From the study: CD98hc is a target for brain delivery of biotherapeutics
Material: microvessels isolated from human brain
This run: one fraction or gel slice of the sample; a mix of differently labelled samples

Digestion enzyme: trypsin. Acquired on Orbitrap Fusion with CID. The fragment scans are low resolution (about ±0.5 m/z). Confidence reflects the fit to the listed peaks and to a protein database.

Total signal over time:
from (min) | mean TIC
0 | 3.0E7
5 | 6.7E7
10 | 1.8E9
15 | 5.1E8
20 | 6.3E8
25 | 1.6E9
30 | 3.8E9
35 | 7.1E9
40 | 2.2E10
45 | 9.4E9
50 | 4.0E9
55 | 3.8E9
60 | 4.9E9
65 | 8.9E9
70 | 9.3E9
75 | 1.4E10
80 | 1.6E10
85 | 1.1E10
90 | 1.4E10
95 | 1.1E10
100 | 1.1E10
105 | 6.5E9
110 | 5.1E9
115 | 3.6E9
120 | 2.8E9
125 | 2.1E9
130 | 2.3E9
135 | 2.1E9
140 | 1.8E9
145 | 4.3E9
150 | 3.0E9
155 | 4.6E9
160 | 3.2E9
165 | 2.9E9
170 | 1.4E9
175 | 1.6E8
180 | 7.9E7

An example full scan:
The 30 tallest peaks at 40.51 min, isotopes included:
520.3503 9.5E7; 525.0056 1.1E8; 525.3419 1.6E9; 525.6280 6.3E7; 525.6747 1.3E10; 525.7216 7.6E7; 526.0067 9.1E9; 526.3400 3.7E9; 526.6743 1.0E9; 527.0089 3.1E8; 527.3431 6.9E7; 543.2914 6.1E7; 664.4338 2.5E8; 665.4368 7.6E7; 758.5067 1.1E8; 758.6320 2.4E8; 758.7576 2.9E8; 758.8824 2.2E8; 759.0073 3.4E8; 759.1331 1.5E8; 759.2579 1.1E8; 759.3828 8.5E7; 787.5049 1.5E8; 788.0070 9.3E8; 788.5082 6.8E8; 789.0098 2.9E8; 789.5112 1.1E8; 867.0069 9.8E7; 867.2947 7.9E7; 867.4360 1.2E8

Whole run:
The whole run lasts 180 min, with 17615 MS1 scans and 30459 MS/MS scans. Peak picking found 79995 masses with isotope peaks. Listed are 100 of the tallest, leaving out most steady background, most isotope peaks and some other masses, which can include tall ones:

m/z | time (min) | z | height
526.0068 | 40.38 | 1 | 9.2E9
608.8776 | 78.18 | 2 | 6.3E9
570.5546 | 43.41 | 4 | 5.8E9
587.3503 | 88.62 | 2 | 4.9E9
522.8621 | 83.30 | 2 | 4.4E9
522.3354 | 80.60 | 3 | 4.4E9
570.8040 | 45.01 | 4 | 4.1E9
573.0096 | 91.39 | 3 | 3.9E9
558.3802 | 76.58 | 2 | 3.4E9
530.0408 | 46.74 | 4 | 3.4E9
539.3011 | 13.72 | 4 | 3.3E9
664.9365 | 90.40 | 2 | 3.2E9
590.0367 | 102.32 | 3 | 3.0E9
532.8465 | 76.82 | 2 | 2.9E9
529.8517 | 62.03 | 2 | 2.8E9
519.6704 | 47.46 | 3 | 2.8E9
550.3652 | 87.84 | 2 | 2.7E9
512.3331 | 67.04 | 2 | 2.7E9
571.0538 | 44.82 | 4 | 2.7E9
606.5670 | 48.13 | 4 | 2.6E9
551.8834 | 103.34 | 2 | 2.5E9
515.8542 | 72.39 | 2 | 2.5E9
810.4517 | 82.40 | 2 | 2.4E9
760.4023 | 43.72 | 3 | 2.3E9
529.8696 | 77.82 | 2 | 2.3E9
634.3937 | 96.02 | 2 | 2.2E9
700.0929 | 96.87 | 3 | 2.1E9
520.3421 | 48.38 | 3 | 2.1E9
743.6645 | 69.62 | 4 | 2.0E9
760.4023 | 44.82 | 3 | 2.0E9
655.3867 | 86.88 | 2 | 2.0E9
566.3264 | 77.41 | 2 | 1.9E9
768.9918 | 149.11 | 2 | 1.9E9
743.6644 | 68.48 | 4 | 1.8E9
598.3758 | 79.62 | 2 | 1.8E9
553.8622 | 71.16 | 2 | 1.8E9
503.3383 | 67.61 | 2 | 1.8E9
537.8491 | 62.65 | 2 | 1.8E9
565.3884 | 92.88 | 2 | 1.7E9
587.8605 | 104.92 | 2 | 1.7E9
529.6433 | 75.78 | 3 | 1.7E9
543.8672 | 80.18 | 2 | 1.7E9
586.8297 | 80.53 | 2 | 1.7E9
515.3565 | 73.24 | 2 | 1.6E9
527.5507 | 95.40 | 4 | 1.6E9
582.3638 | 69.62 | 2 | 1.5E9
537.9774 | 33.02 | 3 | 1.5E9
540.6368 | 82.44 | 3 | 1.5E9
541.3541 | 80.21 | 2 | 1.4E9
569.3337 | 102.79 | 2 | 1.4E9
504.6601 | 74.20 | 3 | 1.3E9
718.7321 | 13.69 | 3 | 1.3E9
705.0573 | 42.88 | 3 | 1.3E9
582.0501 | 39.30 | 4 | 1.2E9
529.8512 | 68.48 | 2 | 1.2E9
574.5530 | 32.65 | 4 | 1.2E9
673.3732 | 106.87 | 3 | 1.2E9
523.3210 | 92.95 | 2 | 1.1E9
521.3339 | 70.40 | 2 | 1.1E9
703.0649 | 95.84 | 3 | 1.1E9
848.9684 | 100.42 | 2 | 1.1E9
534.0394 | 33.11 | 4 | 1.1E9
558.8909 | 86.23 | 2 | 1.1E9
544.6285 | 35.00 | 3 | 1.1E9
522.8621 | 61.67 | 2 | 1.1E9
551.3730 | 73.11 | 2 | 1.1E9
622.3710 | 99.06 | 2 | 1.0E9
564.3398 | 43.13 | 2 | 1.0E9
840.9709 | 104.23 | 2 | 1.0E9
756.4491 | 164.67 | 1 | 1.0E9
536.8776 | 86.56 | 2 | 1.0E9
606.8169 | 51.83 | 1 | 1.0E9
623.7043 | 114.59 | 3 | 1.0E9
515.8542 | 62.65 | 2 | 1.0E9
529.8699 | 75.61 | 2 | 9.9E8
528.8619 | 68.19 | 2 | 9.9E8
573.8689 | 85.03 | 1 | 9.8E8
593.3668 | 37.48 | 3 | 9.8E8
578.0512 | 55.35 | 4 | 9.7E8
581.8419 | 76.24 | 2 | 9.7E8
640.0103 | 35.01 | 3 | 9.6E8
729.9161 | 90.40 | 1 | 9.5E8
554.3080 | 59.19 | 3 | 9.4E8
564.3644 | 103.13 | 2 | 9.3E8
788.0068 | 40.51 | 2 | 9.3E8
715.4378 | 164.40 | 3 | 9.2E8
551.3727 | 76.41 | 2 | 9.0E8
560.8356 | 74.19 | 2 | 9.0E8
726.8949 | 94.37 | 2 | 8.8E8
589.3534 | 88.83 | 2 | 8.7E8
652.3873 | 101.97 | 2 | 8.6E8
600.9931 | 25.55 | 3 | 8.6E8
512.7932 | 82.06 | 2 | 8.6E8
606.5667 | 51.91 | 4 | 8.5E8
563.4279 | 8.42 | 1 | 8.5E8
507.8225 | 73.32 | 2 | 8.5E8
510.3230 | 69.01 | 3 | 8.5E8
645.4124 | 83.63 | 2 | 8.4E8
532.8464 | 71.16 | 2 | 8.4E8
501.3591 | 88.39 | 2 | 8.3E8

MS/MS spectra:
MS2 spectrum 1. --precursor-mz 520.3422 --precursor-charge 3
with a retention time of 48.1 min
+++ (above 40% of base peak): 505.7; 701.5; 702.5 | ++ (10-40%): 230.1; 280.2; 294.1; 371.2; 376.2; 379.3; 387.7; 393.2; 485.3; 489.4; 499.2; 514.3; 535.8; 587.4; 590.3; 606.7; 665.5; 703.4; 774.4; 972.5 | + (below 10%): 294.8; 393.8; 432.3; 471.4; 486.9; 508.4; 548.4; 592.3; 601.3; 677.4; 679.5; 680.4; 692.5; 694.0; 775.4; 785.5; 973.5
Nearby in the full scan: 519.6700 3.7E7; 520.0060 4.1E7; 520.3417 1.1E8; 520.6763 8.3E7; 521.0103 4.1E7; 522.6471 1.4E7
Identified fragments:
376.2: y1
489.4: y2
590.3: y3
677.4: y4
774.4: y5
387.7: y5^2+
972.5: y7
486.9: y7^2+
587.4: b1
294.1: b1^2+
785.5: b3
393.2: b3^2+
485.3: b5^2+
535.8: b6^2+
592.3: b7^2+
471.4: y2-H2O
514.3: precursor-H2O^3+
775.4: y5 iso1
973.5: y7 iso1
Candidate: (+229.16)-K(+229.16)PTPSTLK(+229.16) (99%)
Protein: Collagen alpha-1(IV) chain (COL4A1, P02462)

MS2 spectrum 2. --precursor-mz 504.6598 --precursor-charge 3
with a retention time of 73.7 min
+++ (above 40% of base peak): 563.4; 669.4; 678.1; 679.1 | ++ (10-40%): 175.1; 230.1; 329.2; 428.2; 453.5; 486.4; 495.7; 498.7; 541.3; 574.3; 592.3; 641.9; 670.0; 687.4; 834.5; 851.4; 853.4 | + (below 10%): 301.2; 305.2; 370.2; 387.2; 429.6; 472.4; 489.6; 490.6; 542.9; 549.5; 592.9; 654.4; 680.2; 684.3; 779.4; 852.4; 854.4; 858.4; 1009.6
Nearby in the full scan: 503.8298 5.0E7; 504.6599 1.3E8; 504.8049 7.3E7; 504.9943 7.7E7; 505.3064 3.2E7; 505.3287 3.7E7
Identified fragments:
175.1: y1
387.2: y3
858.4: y6
429.6: y6^2+
486.4: y7^2+
542.9: y8^2+
592.3: y9^2+
329.2: b1
428.2: b2
541.3: b3
654.4: b4
563.4: b7^2+
669.4: b9^2+
370.2: y3-NH3
301.2: a1
498.7: precursor-H2O^3+
Candidate: (+229.16)-VVLIGGK(+229.16)PDR (99%)
Protein: Heterogeneous nuclear ribonucleoprotein K (HNRNPK, P61978)

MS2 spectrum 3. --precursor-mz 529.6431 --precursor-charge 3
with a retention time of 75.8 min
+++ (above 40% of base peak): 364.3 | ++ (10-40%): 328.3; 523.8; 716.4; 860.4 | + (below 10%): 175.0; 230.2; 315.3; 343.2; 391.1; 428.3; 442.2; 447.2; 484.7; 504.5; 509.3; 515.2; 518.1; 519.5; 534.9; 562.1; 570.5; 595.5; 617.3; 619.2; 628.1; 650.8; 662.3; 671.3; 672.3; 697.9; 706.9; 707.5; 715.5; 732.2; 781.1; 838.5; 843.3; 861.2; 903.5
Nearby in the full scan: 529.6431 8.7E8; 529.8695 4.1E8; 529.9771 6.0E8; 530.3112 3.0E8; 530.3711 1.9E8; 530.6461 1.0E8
Identified fragments:
175.0: y1
447.2: y4
518.1: y5
619.2: y6
732.2: y7
860.4: y8
343.2: b1
364.3: b4^2+
428.3: b5^2+
484.7: b6^2+
671.3: b10^2+
706.9: b11^2+
843.3: y8-NH3
838.5: b5-NH3
662.3: b10-H2O^2+
697.9: b11-H2O^2+
523.8: precursor-H2O^3+
861.2: y8 iso1
Candidate: (+229.16)-LRLDQLTANSAR (99%)
Protein: Glial fibrillary acidic protein (GFAP, P14136)

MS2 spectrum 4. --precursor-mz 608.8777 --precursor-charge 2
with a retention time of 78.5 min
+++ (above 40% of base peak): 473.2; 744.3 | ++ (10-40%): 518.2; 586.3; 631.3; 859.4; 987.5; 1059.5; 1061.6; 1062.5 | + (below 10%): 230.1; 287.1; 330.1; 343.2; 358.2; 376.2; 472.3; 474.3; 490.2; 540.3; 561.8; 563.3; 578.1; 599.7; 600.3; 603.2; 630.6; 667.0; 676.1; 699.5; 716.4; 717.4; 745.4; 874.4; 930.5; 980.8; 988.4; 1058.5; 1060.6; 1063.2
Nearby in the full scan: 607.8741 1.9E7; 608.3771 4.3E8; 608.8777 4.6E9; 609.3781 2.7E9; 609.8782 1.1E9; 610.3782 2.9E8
Identified fragments:
376.2: y1
473.2: y2
586.3: y3
699.5: y4
859.4: y5
930.5: y6
287.1: b1
518.2: b3
631.3: b4
744.3: b5
330.1: a2
490.2: a3
603.2: a4
716.4: a5
599.7: precursor-H2O^2+
474.3: y2 iso1
745.4: b5 iso1
Candidate: (+229.16)-GAC(+57.02)LLPK(+229.16) (99%)
Protein: Albumin (ALB, P02769, Bos taurus), a common contaminant

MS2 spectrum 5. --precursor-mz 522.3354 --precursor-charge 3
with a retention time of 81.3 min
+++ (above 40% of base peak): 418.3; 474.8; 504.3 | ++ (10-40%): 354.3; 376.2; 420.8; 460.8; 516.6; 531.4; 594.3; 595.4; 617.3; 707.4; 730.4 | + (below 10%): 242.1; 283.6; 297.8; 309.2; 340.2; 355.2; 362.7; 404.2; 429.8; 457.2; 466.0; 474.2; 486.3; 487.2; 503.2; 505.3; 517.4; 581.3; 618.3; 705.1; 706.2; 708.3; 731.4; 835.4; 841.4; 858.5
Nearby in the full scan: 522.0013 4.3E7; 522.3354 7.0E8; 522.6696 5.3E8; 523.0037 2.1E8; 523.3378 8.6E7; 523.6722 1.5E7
Identified fragments:
376.2: y1
504.3: y2
617.3: y3
309.2: y3^2+
730.4: y4
858.5: y5
429.8: y5^2+
457.2: b2
594.3: b3
297.8: b3^2+
707.4: b4
354.3: b4^2+
835.4: b5
418.3: b5^2+
474.8: b6^2+
531.4: b7^2+
486.3: y6^2+ or y2-H2O
516.6: precursor-H2O^3+
505.3: y2 iso1
618.3: y3 iso1
708.3: b4 iso1
731.4: y4 iso1
Candidate: (+229.16)-VQHIQLLQK(+229.16) (99%)
Protein: Fibrinogen alpha chain (FGA, P02671)

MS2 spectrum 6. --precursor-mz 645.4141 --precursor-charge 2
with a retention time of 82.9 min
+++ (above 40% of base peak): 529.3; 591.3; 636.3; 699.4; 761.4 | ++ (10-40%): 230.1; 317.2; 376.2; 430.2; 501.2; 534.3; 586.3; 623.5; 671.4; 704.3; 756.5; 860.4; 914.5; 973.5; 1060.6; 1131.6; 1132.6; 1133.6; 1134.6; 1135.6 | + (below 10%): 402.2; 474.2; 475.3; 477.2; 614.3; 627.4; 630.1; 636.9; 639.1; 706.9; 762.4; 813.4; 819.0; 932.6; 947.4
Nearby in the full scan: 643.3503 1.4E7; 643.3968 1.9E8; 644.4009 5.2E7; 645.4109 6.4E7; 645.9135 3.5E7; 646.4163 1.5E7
Identified fragments:
376.2: y1
477.2: y2
534.3: y3
591.3: y4
704.3: y5
761.4: y6
860.4: y7
973.5: y8
317.2: b1
430.2: b2
529.3: b3
586.3: b4
699.4: b5
756.5: b6
813.4: b7
914.5: b8
402.2: a2
501.2: a3
636.3: precursor-H2O^2+
762.4: y6 iso1
Candidate: (+229.16)-SLVGLGGTK(+229.16) (99%)
Protein: Keratin, type II cytoskeletal 2 epidermal (KRT2, P35908) (or a close relative), a common contaminant

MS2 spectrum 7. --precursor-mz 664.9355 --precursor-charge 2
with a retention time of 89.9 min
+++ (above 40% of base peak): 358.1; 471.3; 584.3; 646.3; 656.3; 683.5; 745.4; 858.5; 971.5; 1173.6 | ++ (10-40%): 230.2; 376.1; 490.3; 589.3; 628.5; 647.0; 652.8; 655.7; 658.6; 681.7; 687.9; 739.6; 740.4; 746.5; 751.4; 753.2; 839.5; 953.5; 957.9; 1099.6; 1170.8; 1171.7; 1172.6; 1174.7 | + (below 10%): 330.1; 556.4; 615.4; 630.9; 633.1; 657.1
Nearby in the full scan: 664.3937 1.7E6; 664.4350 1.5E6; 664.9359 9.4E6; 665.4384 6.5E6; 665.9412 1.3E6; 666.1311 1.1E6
Identified fragments:
376.1: y1
490.3: y2
589.3: y3
646.3: y4
745.4: y5
858.5: y6
971.5: y7
358.1: b1
471.3: b2
584.3: b3
683.5: b4
740.4: b5
839.5: b6
953.5: b7
330.1: a1
556.4: a3
656.3: precursor-H2O^2+
746.5: y5 iso1
Candidate: (+229.16)-QLIVGVNK(+229.16) (90%); alternatively (+229.16)-QILVGVNK(+229.16) (10%)
I/L variants: identical fragment masses.
Protein: Elongation factor 1-alpha 1 (EEF1A1, P68104) (or a close relative)

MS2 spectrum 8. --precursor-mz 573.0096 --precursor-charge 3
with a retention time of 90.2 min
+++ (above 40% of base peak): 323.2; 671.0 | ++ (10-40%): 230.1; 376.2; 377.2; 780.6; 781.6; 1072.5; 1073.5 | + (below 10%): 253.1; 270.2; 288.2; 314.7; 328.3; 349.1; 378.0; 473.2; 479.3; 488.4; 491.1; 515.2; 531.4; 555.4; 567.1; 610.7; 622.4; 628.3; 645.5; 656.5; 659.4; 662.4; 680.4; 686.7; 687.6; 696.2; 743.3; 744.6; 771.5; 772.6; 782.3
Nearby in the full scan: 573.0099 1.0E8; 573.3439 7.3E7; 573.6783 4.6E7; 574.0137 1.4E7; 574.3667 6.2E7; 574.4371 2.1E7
Identified fragments:
376.2: y1
645.5: y3
323.2: y3^2+
622.4: y9^2+
671.0: y10^2+
377.2: b1
531.4: b3
659.4: b4
772.6: b5
479.3: b7^2+
1072.5: b8
567.1: precursor-H2O^3+
378.0: b1 iso1
1073.5: b8 iso1
Candidate: (+229.16)-FPGQLNADLRK(+229.16) (99%)
Protein: Tubulin beta-2A chain (TUBB2A, Q13885) (or a close relative)

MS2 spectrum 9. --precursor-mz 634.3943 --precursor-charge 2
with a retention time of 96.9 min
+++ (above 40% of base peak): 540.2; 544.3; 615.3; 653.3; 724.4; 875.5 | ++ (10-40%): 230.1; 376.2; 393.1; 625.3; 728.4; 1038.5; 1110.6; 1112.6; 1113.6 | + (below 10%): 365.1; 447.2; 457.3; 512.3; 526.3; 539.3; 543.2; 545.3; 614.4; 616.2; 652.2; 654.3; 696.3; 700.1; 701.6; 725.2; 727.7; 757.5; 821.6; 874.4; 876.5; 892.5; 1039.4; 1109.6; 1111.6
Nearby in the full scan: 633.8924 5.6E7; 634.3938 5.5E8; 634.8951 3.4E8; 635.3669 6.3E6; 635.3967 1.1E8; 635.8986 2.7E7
Identified fragments:
376.2: y1
447.2: y2
544.3: y3
615.3: y4
728.4: y5
875.5: y6
393.1: b1
540.2: b2
653.3: b3
724.4: b4
892.5: b6
526.3: y3-H2O
874.4: b6-H2O
365.1: a1
512.3: a2
696.3: a4
545.3: y3 iso1
616.2: y4 iso1
654.3: b3 iso1
725.2: b4 iso1
876.5: y6 iso1
Candidate: (+229.16)-YFIAPAK(+229.16) (99%)
Protein: Laminin subunit gamma-1 (LAMC1, P11047)

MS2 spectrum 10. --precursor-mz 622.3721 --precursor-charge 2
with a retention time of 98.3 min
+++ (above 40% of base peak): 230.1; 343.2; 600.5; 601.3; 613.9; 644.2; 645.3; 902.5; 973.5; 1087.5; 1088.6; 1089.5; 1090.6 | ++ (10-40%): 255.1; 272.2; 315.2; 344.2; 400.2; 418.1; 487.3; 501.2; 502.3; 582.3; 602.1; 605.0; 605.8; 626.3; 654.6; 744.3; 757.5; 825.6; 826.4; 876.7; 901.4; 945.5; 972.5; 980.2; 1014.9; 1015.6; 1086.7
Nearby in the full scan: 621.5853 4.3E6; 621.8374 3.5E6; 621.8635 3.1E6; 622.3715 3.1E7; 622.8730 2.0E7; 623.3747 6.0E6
Identified fragments:
272.2: y2
644.2: y5
901.4: y8
343.2: b1
400.2: b2
501.2: b3
600.5: b4
825.6: b6
972.5: b7
255.1: y2-NH3
626.3: y5-H2O
826.4: y7-H2O
582.3: b4-H2O
315.2: a1
Candidate: (+229.16)-LGTVPQFPR (99%)
Protein: Basement membrane-specific heparan sulfate proteoglycan core protein (HSPG2, P98160)

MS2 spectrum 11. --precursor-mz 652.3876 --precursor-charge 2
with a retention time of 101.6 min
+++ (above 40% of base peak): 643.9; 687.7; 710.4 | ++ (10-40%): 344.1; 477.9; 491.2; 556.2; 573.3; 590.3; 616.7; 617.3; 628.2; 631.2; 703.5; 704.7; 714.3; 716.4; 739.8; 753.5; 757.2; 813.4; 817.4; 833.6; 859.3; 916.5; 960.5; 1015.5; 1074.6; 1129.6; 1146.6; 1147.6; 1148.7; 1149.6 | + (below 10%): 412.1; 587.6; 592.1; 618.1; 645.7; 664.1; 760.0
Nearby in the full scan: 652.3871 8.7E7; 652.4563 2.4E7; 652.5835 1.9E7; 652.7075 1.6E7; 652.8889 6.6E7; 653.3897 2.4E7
Identified fragments:
714.3: y6
813.4: y7
960.5: y8
344.1: b1
491.2: b2
590.3: b3
703.5: b4
817.4: b5
916.5: b6
1015.5: b7
1129.6: b8
573.3: b3-NH3
Candidate: (+229.16)-NFVINVVNR (99%)
Protein: Collagen alpha-2(VI) chain (COL6A2, P12110)

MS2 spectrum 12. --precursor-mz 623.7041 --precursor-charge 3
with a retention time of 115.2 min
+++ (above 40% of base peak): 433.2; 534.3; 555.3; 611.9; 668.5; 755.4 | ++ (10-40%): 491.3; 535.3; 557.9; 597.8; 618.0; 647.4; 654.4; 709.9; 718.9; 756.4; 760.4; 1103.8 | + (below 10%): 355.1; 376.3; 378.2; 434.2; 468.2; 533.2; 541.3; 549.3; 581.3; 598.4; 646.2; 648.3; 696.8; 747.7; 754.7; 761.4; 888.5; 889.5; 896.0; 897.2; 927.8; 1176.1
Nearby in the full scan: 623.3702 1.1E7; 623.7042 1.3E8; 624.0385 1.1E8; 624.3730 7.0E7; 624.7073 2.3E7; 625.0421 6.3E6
Identified fragments:
376.3: y1
433.2: y2
534.3: y3
647.4: y4
760.4: y5
888.5: y6
557.9: y8^2+
755.4: b4
378.2: b4^2+
491.3: b6^2+
555.3: b7^2+
611.9: b8^2+
668.5: b9^2+
718.9: b10^2+
709.9: b10-H2O^2+
434.2: y2 iso1
535.3: y3 iso1
648.3: y4 iso1
761.4: y5 iso1
889.5: y6 iso1
Candidate: (+229.16)-QLFHPEQLITGK(+229.16) (75%); alternatively (+229.16)-QIFHPEQLITGK(+229.16) (20%)
I/L variants: identical fragment masses.
Protein: Tubulin alpha-1A chain (TUBA1A, Q71U36) (or a close relative)

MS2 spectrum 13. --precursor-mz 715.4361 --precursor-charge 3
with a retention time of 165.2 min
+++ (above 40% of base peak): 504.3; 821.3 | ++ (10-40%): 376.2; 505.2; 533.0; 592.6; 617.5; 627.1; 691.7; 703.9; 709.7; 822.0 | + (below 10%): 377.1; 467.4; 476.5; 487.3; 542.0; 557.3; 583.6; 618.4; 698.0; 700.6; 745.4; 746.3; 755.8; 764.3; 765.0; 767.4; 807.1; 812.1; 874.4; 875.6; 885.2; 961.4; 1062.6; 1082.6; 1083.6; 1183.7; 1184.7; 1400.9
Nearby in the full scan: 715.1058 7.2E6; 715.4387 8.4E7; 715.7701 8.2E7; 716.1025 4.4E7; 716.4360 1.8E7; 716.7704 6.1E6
Identified fragments:
376.2: y1
504.3: y2
617.5: y3
745.4: y4
874.4: y5
961.4: y6
1062.6: y7
557.3: b3
767.4: b5
1082.6: b8
542.0: b8^2+
1183.7: b9
592.6: b9^2+
764.3: b12^2+
821.3: b13^2+
885.2: b14^2+
487.3: y2-NH3
533.0: b8-H2O^2+
627.1: b10-H2O^2+
691.7: b11-H2O^2+
709.7: precursor-H2O^3+
377.1: y1 iso1
505.2: y2 iso1
618.4: y3 iso1
1083.6: b8 iso1
1184.7: b9 iso1
Candidate: (+229.16)-LLTPITTLTSEQIQK(+229.16) (99%)
Protein: Collagen alpha-3(VI) chain (COL6A3, P12111)

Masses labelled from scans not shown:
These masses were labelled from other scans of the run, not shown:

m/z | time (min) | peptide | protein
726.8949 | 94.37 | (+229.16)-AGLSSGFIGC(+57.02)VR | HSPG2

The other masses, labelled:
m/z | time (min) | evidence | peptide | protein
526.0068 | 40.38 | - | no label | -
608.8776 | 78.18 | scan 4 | (+229.16)-GAC(+57.02)LLPK(+229.16) | ALB of Bos taurus, a contaminant
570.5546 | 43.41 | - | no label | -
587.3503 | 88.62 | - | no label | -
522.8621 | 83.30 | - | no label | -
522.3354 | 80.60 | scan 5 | (+229.16)-VQHIQLLQK(+229.16) | FGA
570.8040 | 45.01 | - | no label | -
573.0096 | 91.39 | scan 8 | (+229.16)-FPGQLNADLRK(+229.16) | TUBB2A (or a close relative)
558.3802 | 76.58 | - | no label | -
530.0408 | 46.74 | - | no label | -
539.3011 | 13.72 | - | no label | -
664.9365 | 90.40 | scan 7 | (+229.16)-QLIVGVNK(+229.16) | EEF1A1 (or a close relative)
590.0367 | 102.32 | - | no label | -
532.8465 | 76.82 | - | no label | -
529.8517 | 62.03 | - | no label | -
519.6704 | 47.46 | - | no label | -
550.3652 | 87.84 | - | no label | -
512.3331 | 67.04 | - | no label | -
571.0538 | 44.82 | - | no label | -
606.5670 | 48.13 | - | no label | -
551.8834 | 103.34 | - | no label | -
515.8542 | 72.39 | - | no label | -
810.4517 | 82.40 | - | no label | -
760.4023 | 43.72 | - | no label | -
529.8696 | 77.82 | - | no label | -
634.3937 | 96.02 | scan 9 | (+229.16)-YFIAPAK(+229.16) | LAMC1
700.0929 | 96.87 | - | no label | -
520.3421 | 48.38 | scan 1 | (+229.16)-K(+229.16)PTPSTLK(+229.16) | COL4A1
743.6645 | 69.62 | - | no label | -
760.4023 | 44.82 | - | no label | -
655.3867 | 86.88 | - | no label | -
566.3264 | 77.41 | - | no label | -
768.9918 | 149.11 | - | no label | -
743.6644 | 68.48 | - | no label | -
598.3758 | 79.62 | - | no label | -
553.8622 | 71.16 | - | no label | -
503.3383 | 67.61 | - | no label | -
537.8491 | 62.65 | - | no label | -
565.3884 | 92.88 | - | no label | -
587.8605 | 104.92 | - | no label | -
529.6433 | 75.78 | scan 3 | (+229.16)-LRLDQLTANSAR | GFAP
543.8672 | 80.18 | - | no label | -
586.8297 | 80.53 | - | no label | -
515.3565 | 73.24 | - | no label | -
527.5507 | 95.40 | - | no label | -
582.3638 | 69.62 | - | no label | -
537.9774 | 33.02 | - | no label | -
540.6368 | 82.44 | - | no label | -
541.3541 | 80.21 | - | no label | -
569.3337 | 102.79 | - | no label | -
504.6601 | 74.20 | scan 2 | (+229.16)-VVLIGGK(+229.16)PDR | HNRNPK
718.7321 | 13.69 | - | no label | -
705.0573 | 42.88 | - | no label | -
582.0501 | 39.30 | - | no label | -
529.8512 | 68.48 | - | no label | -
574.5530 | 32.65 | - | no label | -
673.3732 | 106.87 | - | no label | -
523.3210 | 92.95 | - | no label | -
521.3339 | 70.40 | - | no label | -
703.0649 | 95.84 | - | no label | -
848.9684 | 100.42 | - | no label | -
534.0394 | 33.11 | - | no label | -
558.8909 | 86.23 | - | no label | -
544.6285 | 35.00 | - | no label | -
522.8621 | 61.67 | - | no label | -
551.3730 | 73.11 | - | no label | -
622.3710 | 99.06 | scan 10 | (+229.16)-LGTVPQFPR | HSPG2
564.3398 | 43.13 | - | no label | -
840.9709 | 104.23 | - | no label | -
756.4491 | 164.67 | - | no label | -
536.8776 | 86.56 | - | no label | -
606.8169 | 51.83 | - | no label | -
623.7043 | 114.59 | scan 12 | (+229.16)-QLFHPEQLITGK(+229.16) (I or L uncertain) | TUBA1A (or a close relative)
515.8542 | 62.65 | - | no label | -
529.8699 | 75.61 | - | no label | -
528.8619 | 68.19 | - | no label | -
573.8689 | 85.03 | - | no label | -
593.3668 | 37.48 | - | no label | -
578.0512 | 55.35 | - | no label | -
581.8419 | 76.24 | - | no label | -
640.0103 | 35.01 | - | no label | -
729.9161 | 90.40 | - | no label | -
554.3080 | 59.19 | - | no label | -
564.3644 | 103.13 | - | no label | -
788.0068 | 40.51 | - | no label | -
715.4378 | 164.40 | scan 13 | (+229.16)-LLTPITTLTSEQIQK(+229.16) | COL6A3
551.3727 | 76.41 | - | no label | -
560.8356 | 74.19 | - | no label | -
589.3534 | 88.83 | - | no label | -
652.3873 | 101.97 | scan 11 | (+229.16)-NFVINVVNR | COL6A2
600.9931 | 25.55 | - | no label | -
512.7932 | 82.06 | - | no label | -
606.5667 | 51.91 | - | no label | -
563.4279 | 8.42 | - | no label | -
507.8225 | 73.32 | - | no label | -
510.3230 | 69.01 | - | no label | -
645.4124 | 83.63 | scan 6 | (+229.16)-SLVGLGGTK(+229.16) | KRT2 (or a close relative), a contaminant
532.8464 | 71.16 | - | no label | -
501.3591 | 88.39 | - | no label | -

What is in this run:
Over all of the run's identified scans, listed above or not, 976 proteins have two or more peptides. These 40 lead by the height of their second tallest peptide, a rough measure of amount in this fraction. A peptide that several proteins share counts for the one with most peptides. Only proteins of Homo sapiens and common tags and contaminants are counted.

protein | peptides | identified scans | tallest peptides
Albumin (ALB, P02769, Bos taurus), a common contaminant | 32 | 65 | 6.3E9 1.8E9 3.8E8
Elongation factor 1-alpha 1 (EEF1A1, P68104) (or a close relative) | 3 | 6 | 3.2E9 1.3E9 1.6E7
Basement membrane-specific heparan sulfate proteoglycan core protein (HSPG2, P98160) | 44 | 74 | 1.0E9 8.8E8 3.6E8
Tubulin alpha-1A chain (TUBA1A, Q71U36) (or a close relative) | 10 | 75 | 1.0E9 7.2E8 4.1E8
Tubulin beta-2A chain (TUBB2A, Q13885) (or a close relative) | 12 | 40 | 3.9E9 6.9E8 3.8E8
14-3-3 protein eta (YWHAH, Q04917) (or a close relative) | 2 | 5 | 6.6E8 6.6E8
Fibrillin-1 (FBN1, P35555) | 12 | 27 | 7.5E8 5.6E8 1.0E8
Collagen alpha-3(VI) chain (COL6A3, P12111) | 24 | 47 | 9.2E8 5.1E8 3.7E8
Collagen alpha-2(IV) chain (COL4A2, P08572) | 13 | 46 | 1.2E9 3.2E8 3.1E8
Fibrinogen alpha chain (FGA, P02671) | 6 | 16 | 4.4E9 3.1E8 3.9E7
Collagen alpha-1(I) chain (COL1A1, P02452) | 23 | 57 | 2.4E9 2.9E8 1.5E8
Core histone macro-H2A.1 (MACROH2A1, O75367) | 10 | 12 | 3.9E8 2.9E8 1.2E8
Nidogen-2 (NID2, Q14112) | 4 | 10 | 3.9E8 2.7E8 9.0E7
Laminin subunit alpha-2 (LAMA2, P24043) | 16 | 24 | 8.3E8 2.6E8 1.9E8
Laminin subunit beta-2 (LAMB2, P55268) | 14 | 21 | 6.8E8 2.5E8 6.3E7
AP-2 complex subunit alpha-1 (AP2A1, O95782) | 11 | 13 | 2.6E8 2.4E8 8.6E7
Myosin-9 (MYH9, P35579) | 13 | 21 | 2.8E8 2.3E8 1.2E8
Fibronectin (FN1, P02751) | 15 | 22 | 2.5E8 2.2E8 1.5E8
2',3'-cyclic-nucleotide 3'-phosphodiesterase (CNP, P09543) | 4 | 7 | 6.0E8 2.1E8 1.2E7
Syntaxin-binding protein 1 (STXBP1, P61764) | 3 | 4 | 4.1E8 2.1E8 0
Glyceraldehyde-3-phosphate dehydrogenase (GAPDH, P04406) | 8 | 21 | 2.4E8 2.0E8 1.6E8
X-ray repair cross-complementing protein 5 (XRCC5, P13010) | 8 | 9 | 2.6E8 2.0E8 6.6E7
Laminin subunit alpha-5 (LAMA5, O15230) | 16 | 26 | 7.7E8 1.9E8 1.7E8
Collagen alpha-2(VI) chain (COL6A2, P12110) | 5 | 10 | 8.6E8 1.8E8 7.4E7
Unconventional myosin-Ib (MYO1B, O43795) | 10 | 14 | 5.5E8 1.7E8 3.4E7
Catenin beta-1 (CTNNB1, P35222) | 6 | 10 | 2.4E8 1.7E8 2.0E7
Dynamin-2 (DNM2, P50570) | 6 | 9 | 2.9E8 1.7E8 6.9E7
Keratin, type II cytoskeletal 1 (KRT1, P04264), a common contaminant | 5 | 8 | 2.4E9 1.7E8 9.6E7
Histone H1.4 (H1-4, P10412) | 5 | 6 | 5.2E8 1.7E8 1.8E7
Citrate synthase, mitochondrial (CS, O75390) | 4 | 5 | 3.1E8 1.7E8 5.2E6
Non-selective voltage-gated ion channel VDAC1 (VDAC1, P21796) | 5 | 8 | 2.2E8 1.6E8 2.4E7
Small ribosomal subunit protein uS4 (RPS9, P46781) | 4 | 4 | 1.7E8 1.6E8 2.7E6
Ubiquitin-like modifier-activating enzyme 1 (UBA1, P22314) | 6 | 10 | 1.6E8 1.5E8 6.0E7
Dihydropyrimidinase-related protein 2 (DPYSL2, Q16555) | 2 | 5 | 2.9E8 1.5E8
Collagen alpha-2(I) chain (COL1A2, P08123) | 19 | 37 | 1.9E8 1.4E8 1.0E8
Fructose-bisphosphate aldolase C (ALDOC, P09972) | 4 | 5 | 4.2E8 1.4E8 4.2E6
Cytoplasmic dynein 1 heavy chain 1 (DYNC1H1, Q14204) | 29 | 41 | 1.5E8 1.3E8 8.8E7
Sodium/potassium-transporting ATPase subunit alpha-2 (ATP1A2, P50993) | 9 | 12 | 3.0E8 1.3E8 5.6E7
Collagen alpha-1(IV) chain (COL4A1, P02462) | 9 | 11 | 2.1E9 1.3E8 3.8E7
von Willebrand factor (VWF, P04275) | 8 | 11 | 1.4E8 1.3E8 3.2E7